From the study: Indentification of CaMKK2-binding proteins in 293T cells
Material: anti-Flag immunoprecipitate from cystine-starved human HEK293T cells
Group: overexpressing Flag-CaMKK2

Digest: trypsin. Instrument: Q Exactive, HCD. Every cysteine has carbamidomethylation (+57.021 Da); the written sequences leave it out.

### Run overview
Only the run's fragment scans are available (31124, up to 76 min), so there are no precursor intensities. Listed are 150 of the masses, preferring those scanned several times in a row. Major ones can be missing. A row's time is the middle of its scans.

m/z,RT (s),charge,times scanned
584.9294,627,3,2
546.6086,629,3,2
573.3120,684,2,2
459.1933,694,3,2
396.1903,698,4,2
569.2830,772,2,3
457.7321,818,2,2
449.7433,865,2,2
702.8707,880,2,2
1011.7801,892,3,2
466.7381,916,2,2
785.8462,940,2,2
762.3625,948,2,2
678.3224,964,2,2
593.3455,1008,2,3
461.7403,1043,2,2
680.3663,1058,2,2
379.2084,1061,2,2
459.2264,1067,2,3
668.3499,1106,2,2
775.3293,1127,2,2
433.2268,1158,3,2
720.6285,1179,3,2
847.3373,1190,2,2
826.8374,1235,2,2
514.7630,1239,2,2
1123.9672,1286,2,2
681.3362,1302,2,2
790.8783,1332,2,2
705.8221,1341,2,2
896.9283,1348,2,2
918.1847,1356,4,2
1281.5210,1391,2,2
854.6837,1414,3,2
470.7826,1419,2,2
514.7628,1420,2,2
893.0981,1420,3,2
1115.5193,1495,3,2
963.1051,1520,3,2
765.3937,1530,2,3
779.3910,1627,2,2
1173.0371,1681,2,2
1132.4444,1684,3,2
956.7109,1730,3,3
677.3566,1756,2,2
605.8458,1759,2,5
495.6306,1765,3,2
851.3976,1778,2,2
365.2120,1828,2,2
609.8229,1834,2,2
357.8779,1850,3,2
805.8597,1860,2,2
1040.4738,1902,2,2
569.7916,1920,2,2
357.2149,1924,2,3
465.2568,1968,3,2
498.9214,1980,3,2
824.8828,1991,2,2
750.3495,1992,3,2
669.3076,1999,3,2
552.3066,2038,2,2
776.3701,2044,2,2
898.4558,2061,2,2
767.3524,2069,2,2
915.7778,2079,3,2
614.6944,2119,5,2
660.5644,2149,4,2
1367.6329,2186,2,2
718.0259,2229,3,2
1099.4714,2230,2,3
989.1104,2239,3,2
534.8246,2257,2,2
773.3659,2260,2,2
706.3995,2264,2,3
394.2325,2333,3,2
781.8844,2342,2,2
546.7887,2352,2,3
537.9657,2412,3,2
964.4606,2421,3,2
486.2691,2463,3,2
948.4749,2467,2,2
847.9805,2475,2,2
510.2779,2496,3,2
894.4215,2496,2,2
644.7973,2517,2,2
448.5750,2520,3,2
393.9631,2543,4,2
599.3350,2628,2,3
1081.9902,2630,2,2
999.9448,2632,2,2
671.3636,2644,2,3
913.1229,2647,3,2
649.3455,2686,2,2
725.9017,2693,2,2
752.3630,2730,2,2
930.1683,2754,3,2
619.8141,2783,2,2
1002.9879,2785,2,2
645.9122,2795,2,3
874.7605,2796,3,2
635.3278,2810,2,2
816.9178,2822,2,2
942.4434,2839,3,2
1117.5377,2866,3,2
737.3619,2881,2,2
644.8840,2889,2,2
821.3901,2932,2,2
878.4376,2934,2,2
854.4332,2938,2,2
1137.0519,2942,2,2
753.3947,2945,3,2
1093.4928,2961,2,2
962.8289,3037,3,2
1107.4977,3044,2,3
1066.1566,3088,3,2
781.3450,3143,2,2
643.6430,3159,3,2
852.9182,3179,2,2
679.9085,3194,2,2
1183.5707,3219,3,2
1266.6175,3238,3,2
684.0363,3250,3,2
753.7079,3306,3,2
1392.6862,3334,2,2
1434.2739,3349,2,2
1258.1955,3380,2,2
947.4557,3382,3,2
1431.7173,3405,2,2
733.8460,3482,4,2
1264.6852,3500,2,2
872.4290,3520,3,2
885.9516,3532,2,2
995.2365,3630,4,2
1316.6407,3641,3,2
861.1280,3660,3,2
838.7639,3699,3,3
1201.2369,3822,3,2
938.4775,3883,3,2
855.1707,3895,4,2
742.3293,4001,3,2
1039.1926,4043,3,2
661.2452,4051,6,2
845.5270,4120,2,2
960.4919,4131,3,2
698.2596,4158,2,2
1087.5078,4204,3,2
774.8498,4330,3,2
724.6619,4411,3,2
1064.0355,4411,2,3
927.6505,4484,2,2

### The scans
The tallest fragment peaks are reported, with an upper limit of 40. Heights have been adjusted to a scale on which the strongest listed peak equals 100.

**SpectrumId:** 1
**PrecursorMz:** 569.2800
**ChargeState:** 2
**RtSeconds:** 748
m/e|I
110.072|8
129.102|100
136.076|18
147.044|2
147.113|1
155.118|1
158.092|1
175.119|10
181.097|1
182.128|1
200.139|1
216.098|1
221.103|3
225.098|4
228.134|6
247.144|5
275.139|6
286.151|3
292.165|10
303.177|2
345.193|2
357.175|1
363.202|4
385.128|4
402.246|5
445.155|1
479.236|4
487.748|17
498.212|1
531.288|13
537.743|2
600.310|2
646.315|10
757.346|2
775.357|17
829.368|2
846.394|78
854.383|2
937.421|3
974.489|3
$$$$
Fragment assignments:
y1+ +R	175.119
y2+ +Q	303.177
y3+ +V	402.246
y4+ +E	531.288
y5+ +D	646.315
y6+ +E	775.357
y7+ +A	846.394
y8+ +K	974.489
y8++	487.748
b2+ +YK	292.165
b3+ +A	363.202
y1-NH3+	158.092
y2-NH3+	286.151
y6-H2O+	757.346
y7-NH3+	829.368
y8-NH3++	479.236
b2-NH3+	275.139
b3-H2O+	345.193
internal KA	200.139
internal VQ	228.134
internal EVQ	357.175
internal AEDE	445.155
imm. Y	136.076
Candidates, best first: {"YKAEDEVQR": "near certain"}
Source protein: Heat shock 70 kDa protein 1A (HSPA1A, P0DMV8) (or a close relative)

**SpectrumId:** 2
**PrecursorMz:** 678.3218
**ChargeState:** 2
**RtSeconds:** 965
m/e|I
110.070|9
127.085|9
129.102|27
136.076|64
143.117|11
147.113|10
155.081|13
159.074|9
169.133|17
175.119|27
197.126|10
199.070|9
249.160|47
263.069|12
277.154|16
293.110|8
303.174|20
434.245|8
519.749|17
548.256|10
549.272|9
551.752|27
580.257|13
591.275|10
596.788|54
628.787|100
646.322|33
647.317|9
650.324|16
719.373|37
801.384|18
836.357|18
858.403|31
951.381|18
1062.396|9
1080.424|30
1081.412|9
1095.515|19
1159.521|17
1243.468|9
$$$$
Fragment assignments:
y1+ +R	175.119
y8+	801.384
y9+ +G	858.403
y11++ +PM(+15.99)	551.752
y12+ +G	1159.521
y12++	580.257
y13++ +P	628.787
b2+ +VP	197.126
y11-CH4SO++	519.749
y12-CH4SO+	1095.515
y13-CH4SO++	596.788
b9-NH3+	836.357
a2+	169.133
parent-CH4SO++	646.322
Candidates, best first: {"VPGPM(+15.99)GPNSGPSSR": "very likely"}
Source protein: Decreased expression in renal and prostate cancer protein (DERPC, P0CG12)

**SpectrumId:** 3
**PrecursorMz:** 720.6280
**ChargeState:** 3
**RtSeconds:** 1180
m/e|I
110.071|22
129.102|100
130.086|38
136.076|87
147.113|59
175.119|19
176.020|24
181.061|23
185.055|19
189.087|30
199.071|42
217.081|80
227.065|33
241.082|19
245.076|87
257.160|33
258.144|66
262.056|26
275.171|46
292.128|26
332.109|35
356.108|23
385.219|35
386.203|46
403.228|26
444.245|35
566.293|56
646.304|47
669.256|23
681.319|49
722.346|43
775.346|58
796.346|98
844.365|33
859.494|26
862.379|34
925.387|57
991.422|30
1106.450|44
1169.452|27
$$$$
Fragment assignments:
y1+ +K	147.113
y2+ +Q	275.171
y3+ +Q	403.228
y4+ +Y	566.293
y5+ +D	681.319
y6+ +D	796.346
y7+ +E	925.387
y9+ +DE	1169.452
b4+	444.245
b6+ +SD	646.304
b7+ +E	775.346
b8+ +S	862.379
b9+ +E	991.422
b10+ +D	1106.450
y1-H2O+	129.102
y1-NH3+	130.086
y2-H2O+	257.160
y2-NH3+	258.144
y3-H2O+	385.219
y3-NH3+	386.203
b8-H2O+	844.365
internal ES-CO	189.087
internal ES-H2O	199.071
internal ES	217.081
internal DE-H2O	227.065
internal DE	245.076
internal YQ	292.128
internal SDE	332.109
imm. Y	136.076
Candidates, best first: {"KSLDSDESEDEEDDYQQK": "near certain"}
Source protein: 28 kDa heat- and acid-stable phosphoprotein (PDAP1, Q13442)

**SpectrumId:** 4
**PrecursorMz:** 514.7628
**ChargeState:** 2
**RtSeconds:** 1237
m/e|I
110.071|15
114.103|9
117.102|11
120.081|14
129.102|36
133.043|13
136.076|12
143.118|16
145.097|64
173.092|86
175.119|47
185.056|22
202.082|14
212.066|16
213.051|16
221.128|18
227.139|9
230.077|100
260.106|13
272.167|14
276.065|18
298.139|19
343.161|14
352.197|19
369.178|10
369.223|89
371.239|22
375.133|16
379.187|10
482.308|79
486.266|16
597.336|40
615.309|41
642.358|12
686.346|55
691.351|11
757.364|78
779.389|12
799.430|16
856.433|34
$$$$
Fragment assignments:
y1+ +R	175.119
y3+ +PP	369.223
y4+ +I	482.308
y5+ +D	597.336
y6++ +C	379.187
y7+ +V	856.433
b2+ +TA	173.092
y3-NH3+	352.197
a2+	145.097
internal VC	260.106
internal CD	276.065
internal VCD	375.133
imm. C(cam)	133.043
Candidates, best first: {"TAVCDIPPR": "near certain"}
Source protein: Tubulin beta chain (TUBB, P07437) (or a close relative)

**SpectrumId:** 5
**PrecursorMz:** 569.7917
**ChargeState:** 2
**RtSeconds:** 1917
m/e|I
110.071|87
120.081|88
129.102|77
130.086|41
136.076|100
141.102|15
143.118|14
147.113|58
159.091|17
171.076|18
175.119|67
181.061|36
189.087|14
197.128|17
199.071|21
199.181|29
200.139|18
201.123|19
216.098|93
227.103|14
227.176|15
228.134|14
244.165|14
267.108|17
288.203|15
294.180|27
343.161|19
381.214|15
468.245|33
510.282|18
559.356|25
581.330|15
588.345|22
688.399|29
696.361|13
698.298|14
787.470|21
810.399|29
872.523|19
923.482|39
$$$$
Fragment assignments:
y1+ +K	147.113
y2+ +F	294.180
y3+ +S	381.214
y4+ +S	468.245
y5+ +I	581.330
y6+ +D	696.361
y7+ +N	810.399
y8+ +L	923.482
b2+ +SQ	216.098
y1-H2O+	129.102
y1-NH3+	130.086
b2-NH3+	199.071
internal LND	343.161
imm. F	120.081
Candidates, best first: {"SQLNDISSFK": "near certain"}
Source protein: DCN1-like protein 5 (DCUN1D5, Q9BTE7)

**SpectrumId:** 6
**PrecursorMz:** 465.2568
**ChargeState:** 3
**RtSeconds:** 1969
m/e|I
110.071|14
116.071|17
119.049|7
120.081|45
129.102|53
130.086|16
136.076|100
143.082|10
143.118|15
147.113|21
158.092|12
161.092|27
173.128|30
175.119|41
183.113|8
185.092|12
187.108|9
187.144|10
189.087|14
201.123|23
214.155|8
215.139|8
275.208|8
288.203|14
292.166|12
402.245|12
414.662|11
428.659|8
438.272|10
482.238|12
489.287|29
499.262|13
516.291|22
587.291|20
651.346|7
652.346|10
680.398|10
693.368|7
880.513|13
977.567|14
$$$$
Fragment assignments:
y1+ +K	147.113
y2+ +K	275.208
y3+ +Y	438.272
y5+ +EI	680.398
y7+ +SL	880.513
y8+ +P	977.567
y8++	489.287
b2+ +TS	189.087
y1-H2O+	129.102
y1-NH3+	130.086
a2+	161.092
imm. Y	136.076
Candidates, best first: {"TSLDPSLEIYKK": "near certain"}
Source protein: Coiled-coil domain-containing protein 134 (CCDC134, Q9H6E4)

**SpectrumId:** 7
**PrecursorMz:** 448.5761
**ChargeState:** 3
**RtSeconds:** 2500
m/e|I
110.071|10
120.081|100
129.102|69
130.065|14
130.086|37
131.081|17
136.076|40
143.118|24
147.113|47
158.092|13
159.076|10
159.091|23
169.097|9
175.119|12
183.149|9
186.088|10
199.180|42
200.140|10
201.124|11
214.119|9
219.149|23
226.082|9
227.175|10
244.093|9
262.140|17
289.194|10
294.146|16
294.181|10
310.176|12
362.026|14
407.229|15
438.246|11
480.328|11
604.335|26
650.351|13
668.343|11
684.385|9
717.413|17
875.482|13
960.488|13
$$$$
Fragment assignments:
y1+ +K	147.113
y5+	684.385
y7+ +FE	960.488
b2+ +VN	214.119
y1-H2O+	129.102
y1-NH3+	130.086
imm. H	110.071
imm. F	120.081
imm. W	159.091
Candidates, best first: {"VNAVFEWHITK": "very likely"}
Source protein: Peroxisomal multifunctional enzyme type 2 (HSD17B4, P51659)

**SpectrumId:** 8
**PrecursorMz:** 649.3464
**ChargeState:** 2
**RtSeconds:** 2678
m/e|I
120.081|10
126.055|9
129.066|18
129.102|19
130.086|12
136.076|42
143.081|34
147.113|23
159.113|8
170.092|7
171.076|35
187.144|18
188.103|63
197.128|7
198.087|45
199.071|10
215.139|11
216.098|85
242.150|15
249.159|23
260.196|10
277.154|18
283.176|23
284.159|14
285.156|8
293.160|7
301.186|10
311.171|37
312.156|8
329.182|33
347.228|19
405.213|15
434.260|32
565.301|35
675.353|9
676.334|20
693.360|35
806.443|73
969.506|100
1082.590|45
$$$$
Fragment assignments:
y1+ +K	147.113
y2+ +L	260.196
y3+ +S	347.228
y4+ +S	434.260
y5+ +M	565.301
y6+ +Q	693.360
y7+ +L	806.443
y8+ +Y	969.506
y9+ +L	1082.590
b2+ +NT	216.098
b3+ +L	329.182
y1-H2O+	129.102
y1-NH3+	130.086
y6-H2O+	675.353
y6-NH3+	676.334
b2-H2O+	198.087
b2-NH3+	199.071
b3-H2O+	311.171
b3-NH3+	312.156
a2+	188.103
a3+	301.186
internal TL-CO	187.144
internal TL-H2O	197.128
internal TL	215.139
internal LQ	242.150
internal LY-CO	249.159
internal LY	277.154
internal YLQ	405.213
imm. Y	136.076
Candidates, best first: {"NTLYLQMSSLK": "near certain"}

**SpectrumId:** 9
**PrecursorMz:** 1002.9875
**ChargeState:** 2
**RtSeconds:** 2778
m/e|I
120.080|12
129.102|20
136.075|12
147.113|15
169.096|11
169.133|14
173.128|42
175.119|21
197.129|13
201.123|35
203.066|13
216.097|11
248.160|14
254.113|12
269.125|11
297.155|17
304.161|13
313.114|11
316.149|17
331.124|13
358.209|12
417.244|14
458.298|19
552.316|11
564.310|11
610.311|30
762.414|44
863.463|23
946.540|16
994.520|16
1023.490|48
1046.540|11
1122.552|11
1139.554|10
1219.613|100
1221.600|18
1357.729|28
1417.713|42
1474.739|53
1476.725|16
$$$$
Fragment assignments:
y1+ +R	175.119
y2+ +E	304.161
y3+ +L	417.244
y4+ +F	564.310
y6+ +PT	762.414
y7+ +T	863.463
y8+ +C	1023.490
y9+ +V	1122.552
y10+ +P	1219.613
y10++	610.311
y12+ +PT	1417.713
y13+ +G	1474.739
b2+ +TV	201.123
b3+ +D	316.149
a2+	173.128
internal PV-CO	169.133
internal PV	197.129
internal DS	203.066
internal SQ	216.097
internal DSQ-H2O	313.114
internal DSQ	331.124
imm. F	120.080
Candidates, best first: {"TVDSQGPTPVCTPTFLER": "near certain"}
Source protein: MKI67 FHA domain-interacting nucleolar phosphoprotein (NIFK, Q9BYG3)

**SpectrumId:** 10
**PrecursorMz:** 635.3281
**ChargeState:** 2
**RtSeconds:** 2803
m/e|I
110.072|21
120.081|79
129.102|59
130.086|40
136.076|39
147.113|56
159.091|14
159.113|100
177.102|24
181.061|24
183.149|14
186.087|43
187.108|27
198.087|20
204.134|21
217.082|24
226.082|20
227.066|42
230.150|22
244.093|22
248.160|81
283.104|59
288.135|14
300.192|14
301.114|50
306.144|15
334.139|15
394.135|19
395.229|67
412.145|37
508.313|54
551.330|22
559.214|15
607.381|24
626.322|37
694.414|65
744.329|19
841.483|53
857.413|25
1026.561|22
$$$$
Fragment assignments:
y1+ +K	147.113
y2+ +T	248.160
y3+ +F	395.229
y4+ +L	508.313
y5+ +V	607.381
y6+ +S	694.414
y7+ +F	841.483
y9+ +GQ	1026.561
b2+ +QD	244.093
b3+ +G	301.114
y1-H2O+	129.102
y1-NH3+	130.086
y2-H2O+	230.150
b2-H2O+	226.082
b2-NH3+	227.066
b3-H2O+	283.104
b4-NH3+	412.145
b5-NH3+	559.214
b7-H2O+	744.329
b8-H2O+	857.413
parent-H2O++	626.322
internal SV-CO	159.113
internal GQ	186.087
internal SV	187.108
internal SVL	300.192
imm. F	120.081
Candidates, best first: {"QDGQFSVLFTK": "near certain"}
Source protein: Alpha-2-HS-glycoprotein (AHSG, P12763, Bos taurus), a common contaminant

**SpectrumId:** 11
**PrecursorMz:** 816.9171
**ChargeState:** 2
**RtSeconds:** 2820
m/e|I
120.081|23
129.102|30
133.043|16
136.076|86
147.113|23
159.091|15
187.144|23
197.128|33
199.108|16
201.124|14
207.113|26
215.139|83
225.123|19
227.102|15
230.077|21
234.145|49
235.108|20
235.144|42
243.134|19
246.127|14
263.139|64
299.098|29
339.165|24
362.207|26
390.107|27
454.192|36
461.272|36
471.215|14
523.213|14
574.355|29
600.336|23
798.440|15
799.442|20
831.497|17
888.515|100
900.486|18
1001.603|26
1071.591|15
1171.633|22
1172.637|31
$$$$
Fragment assignments:
y1+ +K	147.113
y2+ +S	234.145
y4+ +NI	461.272
y5+ +L	574.355
y8+ +GTV	831.497
y9+ +G	888.515
y10+ +I	1001.603
b2+ +EI	243.134
y1-H2O+	129.102
b2-H2O+	225.123
b3-H2O+	339.165
b4-H2O+	454.192
a2+	215.139
internal NDC	390.107
imm. C(cam)	133.043
Candidates, best first: {"EINDCIGGTVLNISK": "near certain"}
Source protein: Ribosomal L1 domain-containing protein 1 (RSL1D1, O76021)

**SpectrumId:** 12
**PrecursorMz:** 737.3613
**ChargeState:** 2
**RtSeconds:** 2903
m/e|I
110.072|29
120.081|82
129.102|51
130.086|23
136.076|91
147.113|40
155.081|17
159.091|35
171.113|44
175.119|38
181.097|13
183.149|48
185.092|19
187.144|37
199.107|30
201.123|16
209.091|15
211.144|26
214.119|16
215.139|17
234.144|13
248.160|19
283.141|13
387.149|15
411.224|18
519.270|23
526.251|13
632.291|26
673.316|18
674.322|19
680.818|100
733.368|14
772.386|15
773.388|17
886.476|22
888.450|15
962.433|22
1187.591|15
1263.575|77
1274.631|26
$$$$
Fragment assignments:
y1+ +R	175.119
y4+ +ALC	519.270
y6+ +VD	733.368
y8+ +ND	962.433
y11+ +PGF	1263.575
y11++	632.291
y12++ +P	680.818
b2+ +LP	211.144
a2+	183.149
imm. F	120.081
Candidates, best first: {"LPPGFNDVDALCR": "near certain"}
Source protein: Ribonucleoprotein PTB-binding 1 (RAVER1, Q8IY67)
Probably co-isolated: TPSSDVLVFDYTK, 2+, precursor 736.37. Ions: y1+ 147.113, b2+ 199.107, y2+ 248.160, y3+ 411.224, y4+ 526.251, y5+ 673.316, y6+ 772.386

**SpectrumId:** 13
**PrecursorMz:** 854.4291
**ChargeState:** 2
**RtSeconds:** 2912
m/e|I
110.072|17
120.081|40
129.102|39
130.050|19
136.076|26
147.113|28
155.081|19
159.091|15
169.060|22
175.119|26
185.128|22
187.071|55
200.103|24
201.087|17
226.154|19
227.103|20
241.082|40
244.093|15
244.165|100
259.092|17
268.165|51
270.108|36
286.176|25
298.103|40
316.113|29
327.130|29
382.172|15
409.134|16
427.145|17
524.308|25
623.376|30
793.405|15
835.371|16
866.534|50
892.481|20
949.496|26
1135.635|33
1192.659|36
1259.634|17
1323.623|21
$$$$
Fragment assignments:
y1+ +K	147.113
y2+ +P	244.165
y8+	866.534
y11+ +PGD	1135.635
y12+ +G	1192.659
b2+ +EG	187.071
b3+ +E	316.113
y1-H2O+	129.102
y2-H2O+	226.154
b2-H2O+	169.060
b3-H2O+	298.103
b4-H2O+	427.145
internal AVP	268.165
internal PGD	270.108
internal GPGD	327.130
internal PLLEA	524.308
internal PLLEAV	623.376
Candidates, best first: {"EGEEAGPGDPLLEAVPK": "very likely"}
Source protein: Hsp90 co-chaperone Cdc37 (CDC37, Q16543)

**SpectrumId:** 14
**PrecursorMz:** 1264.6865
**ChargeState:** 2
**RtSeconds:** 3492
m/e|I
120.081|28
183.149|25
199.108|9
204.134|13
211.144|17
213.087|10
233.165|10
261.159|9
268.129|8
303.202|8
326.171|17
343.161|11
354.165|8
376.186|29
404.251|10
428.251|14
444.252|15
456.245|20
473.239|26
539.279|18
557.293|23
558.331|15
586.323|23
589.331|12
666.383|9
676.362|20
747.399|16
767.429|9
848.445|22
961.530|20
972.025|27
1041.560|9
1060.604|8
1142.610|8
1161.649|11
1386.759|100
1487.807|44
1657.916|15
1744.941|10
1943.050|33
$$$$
Fragment assignments:
y2+ +GK	204.134
y3+ +V	303.202
y4+ +T	404.251
y6+ +GQ	589.331
y7+ +S	676.362
y8+ +A	747.399
y9+ +T	848.445
y10+ +L	961.530
y11+ +V	1060.604
y12+ +T	1161.649
y15+ +PGA	1386.759
y16+ +T	1487.807
y18+ +GI	1657.916
y19+ +S	1744.941
y21+ +PT	1943.050
y21++	972.025
b2+ +FL	261.159
b3+ +D	376.186
b4+ +P	473.239
b5+ +L	586.323
b10+	1041.560
b11+ +T	1142.610
a2+	233.165
a5+	558.331
internal PL-CO	183.149
internal PT	199.108
internal PL	211.144
internal DP	213.087
internal LDP	326.171
internal PTSG	343.161
internal PTSGI	456.245
internal PTSGIT	557.293
imm. F	120.081
Candidates, best first: {"FLDPLPTSGITPGATVLTASGQTVGK": "near certain"}
Source protein: Iron-sulfur cluster assembly factor IBA57, mitochondrial (IBA57, Q5T440)

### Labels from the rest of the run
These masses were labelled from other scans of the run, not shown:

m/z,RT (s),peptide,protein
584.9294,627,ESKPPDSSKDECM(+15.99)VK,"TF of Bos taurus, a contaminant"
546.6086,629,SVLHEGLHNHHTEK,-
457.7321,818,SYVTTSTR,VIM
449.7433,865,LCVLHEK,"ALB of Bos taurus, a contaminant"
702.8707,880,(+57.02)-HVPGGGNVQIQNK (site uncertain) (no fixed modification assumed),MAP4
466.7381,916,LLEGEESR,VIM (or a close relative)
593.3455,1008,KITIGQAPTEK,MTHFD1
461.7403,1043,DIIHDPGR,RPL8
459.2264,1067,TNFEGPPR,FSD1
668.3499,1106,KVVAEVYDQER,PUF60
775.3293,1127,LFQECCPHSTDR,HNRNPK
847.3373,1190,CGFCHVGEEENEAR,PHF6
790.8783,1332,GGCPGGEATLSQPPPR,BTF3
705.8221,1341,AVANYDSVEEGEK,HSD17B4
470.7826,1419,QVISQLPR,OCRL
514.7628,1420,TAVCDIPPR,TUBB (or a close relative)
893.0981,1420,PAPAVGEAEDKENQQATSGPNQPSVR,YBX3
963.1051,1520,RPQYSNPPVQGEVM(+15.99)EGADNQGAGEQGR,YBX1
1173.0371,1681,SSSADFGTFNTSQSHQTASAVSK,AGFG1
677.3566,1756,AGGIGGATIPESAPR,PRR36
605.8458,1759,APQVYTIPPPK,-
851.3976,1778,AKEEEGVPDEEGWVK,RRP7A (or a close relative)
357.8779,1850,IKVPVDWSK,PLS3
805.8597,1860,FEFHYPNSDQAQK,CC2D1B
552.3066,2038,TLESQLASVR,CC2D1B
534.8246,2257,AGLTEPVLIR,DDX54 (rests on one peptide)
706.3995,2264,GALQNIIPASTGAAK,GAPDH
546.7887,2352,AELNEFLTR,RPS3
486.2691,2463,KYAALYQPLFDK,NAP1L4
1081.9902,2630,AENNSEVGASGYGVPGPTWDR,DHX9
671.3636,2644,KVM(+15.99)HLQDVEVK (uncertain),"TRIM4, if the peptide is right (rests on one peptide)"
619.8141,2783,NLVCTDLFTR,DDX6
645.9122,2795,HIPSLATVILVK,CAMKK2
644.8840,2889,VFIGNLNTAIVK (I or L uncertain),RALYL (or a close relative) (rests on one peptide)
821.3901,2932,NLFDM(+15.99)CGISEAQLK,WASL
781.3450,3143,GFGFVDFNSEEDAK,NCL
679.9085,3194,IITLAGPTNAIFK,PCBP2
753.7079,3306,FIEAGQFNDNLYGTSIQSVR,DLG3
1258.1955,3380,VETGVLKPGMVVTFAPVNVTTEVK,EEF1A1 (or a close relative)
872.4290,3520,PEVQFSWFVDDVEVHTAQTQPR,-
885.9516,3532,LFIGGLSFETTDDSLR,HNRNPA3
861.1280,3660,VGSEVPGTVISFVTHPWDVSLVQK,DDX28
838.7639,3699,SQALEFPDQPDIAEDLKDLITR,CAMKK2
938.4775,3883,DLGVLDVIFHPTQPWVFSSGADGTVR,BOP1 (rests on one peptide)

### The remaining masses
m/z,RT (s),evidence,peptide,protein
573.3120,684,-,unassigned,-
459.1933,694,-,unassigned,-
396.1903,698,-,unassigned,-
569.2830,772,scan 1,YKAEDEVQR,HSPA1A (or a close relative)
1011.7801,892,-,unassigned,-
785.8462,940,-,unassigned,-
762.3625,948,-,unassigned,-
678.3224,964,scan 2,VPGPM(+15.99)GPNSGPSSR,DERPC
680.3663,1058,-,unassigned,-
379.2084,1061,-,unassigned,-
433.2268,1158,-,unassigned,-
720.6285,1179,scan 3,KSLDSDESEDEEDDYQQK,PDAP1
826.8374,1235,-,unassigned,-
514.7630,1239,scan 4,TAVCDIPPR,TUBB (or a close relative)
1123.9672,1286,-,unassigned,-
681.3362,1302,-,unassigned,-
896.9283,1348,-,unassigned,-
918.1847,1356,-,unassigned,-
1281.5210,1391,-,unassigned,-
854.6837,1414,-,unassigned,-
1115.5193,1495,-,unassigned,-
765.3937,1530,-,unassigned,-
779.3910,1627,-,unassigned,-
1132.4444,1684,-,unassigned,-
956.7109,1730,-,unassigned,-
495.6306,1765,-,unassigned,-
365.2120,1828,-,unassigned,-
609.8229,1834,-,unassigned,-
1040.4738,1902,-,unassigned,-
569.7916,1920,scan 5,SQLNDISSFK,DCUN1D5
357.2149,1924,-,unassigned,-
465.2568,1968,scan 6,TSLDPSLEIYKK,CCDC134
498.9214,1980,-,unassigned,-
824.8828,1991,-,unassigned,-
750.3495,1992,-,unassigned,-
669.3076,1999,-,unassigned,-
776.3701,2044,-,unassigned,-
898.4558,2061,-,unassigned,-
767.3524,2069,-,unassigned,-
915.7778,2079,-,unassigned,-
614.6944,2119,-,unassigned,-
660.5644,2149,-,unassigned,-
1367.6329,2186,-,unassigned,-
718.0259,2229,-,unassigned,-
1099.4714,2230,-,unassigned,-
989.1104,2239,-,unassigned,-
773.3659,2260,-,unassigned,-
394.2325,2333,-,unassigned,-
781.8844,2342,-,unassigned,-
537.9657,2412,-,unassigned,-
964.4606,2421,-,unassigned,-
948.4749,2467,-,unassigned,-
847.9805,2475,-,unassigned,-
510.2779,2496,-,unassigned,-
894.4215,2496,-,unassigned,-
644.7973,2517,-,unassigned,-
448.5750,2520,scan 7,VNAVFEWHITK,HSD17B4
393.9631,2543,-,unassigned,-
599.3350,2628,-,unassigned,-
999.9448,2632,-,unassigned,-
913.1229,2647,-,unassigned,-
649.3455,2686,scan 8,NTLYLQMSSLK,-
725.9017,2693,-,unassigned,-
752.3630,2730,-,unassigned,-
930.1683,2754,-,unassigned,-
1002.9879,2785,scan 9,TVDSQGPTPVCTPTFLER,NIFK
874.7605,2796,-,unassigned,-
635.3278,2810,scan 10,QDGQFSVLFTK,"AHSG of Bos taurus, a contaminant"
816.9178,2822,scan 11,EINDCIGGTVLNISK,RSL1D1
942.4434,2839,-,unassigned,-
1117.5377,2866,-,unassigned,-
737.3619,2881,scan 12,LPPGFNDVDALCR,RAVER1
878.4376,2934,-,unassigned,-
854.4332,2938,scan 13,EGEEAGPGDPLLEAVPK,CDC37
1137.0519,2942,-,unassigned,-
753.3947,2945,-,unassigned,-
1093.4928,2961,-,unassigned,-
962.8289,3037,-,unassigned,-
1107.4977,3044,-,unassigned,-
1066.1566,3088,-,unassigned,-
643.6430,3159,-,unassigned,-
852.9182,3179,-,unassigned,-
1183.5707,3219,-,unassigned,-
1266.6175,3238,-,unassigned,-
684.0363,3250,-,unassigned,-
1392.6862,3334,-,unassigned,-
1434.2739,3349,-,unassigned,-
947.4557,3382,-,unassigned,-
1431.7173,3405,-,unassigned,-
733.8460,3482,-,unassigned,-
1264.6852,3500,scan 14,FLDPLPTSGITPGATVLTASGQTVGK,IBA57
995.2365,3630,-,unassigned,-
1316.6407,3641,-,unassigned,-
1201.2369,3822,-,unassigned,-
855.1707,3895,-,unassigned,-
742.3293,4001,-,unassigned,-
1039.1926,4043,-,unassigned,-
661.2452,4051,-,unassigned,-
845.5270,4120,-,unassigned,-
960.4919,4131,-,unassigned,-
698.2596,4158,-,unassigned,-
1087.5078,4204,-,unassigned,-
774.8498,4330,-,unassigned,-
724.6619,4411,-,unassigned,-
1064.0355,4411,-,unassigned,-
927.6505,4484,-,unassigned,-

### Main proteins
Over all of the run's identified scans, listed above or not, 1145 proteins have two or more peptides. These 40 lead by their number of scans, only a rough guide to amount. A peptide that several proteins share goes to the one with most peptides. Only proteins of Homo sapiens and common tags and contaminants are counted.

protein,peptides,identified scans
"Elongation factor 1-alpha 1 (EEF1A1, P68104) (or a close relative)",43,242
"Calcium/calmodulin-dependent protein kinase kinase 2 (CAMKK2, Q96RR4)",47,154
"Vimentin (VIM, P08670)",46,138
"Albumin (ALB, P02769, Bos taurus), a common contaminant",46,98
"Small ribosomal subunit protein uS3 (RPS3, P23396)",29,70
"T-complex protein 1 subunit delta (CCT4, P50991)",32,56
"ATP-binding cassette sub-family F member 2 (ABCF2, Q9UG63)",32,54
"Heat shock 70 kDa protein 1A (HSPA1A, P0DMV8)",31,54
"Cytoplasmic dynein 1 heavy chain 1 (DYNC1H1, Q14204)",49,53
"Moesin (MSN, P26038)",35,51
"Peroxisomal multifunctional enzyme type 2 (HSD17B4, P51659)",35,49
"Microtubule-associated protein 4 (MAP4, P27816)",35,49
"Cullin-associated NEDD8-dissociated protein 1 (CAND1, Q86VP6)",37,48
"Keratin, type I cytoskeletal 10 (KRT10, P13645), a common contaminant",29,46
"Tubulin alpha-1A chain (TUBA1A, Q71U36) (or a close relative)",23,46
"Keratin, type II cytoskeletal 2 epidermal (KRT2, P35908), a common contaminant",35,45
"Ezrin (EZR, P15311)",27,45
"Tubulin beta chain (TUBB, P07437)",27,44
"Eukaryotic peptide chain release factor subunit 1 (ETF1, P62495)",26,41
"Heat shock cognate 71 kDa protein (HSPA8, P11142)",24,41
"Serine/threonine-protein kinase N2 (PKN2, Q16513)",36,40
"Immunoglobulin G-binding protein G (spg, P06654, Streptococcus sp.), a common contaminant",15,40
"Keratin, type II cytoskeletal 1 (KRT1, P04264), a common contaminant",28,39
"Protein RCC2 (RCC2, Q9P258)",24,39
"Uracil-DNA glycosylase (UNG, P13051)",20,37
"Coiled-coil and C2 domain-containing protein 1A (CC2D1A, Q6P1N0)",30,36
"Transcription elongation regulator 1 (TCERG1, O14776)",29,36
"Small ribosomal subunit protein uS7 (RPS5, P46782)",15,35
"Clathrin heavy chain 1 (CLTC, Q00610)",31,34
"Rho-associated protein kinase 2 (ROCK2, O75116)",29,34
"Poly [ADP-ribose] polymerase 1 (PARP1, P09874)",23,34
"Ubiquitin carboxyl-terminal hydrolase 8 (USP8, P40818)",25,33
"Actin, cytoplasmic 2 (ACTG1, P63261)",18,33
"Immunoglobulin G-binding protein A (spa, P38507, Staphylococcus aureus), a common contaminant",18,33
"Nucleoprotein TPR (TPR, P12270)",27,32
"Heat shock protein HSP 90-beta (HSP90AB1, P08238)",29,31
"Elongation factor 2 (EEF2, P13639)",28,31
"Cullin-1 (CUL1, Q13616)",26,31
"Keratin, type I cytoskeletal 9 (KRT9, P35527), a common contaminant",24,31
"Fatty acid synthase (FASN, P49327)",28,30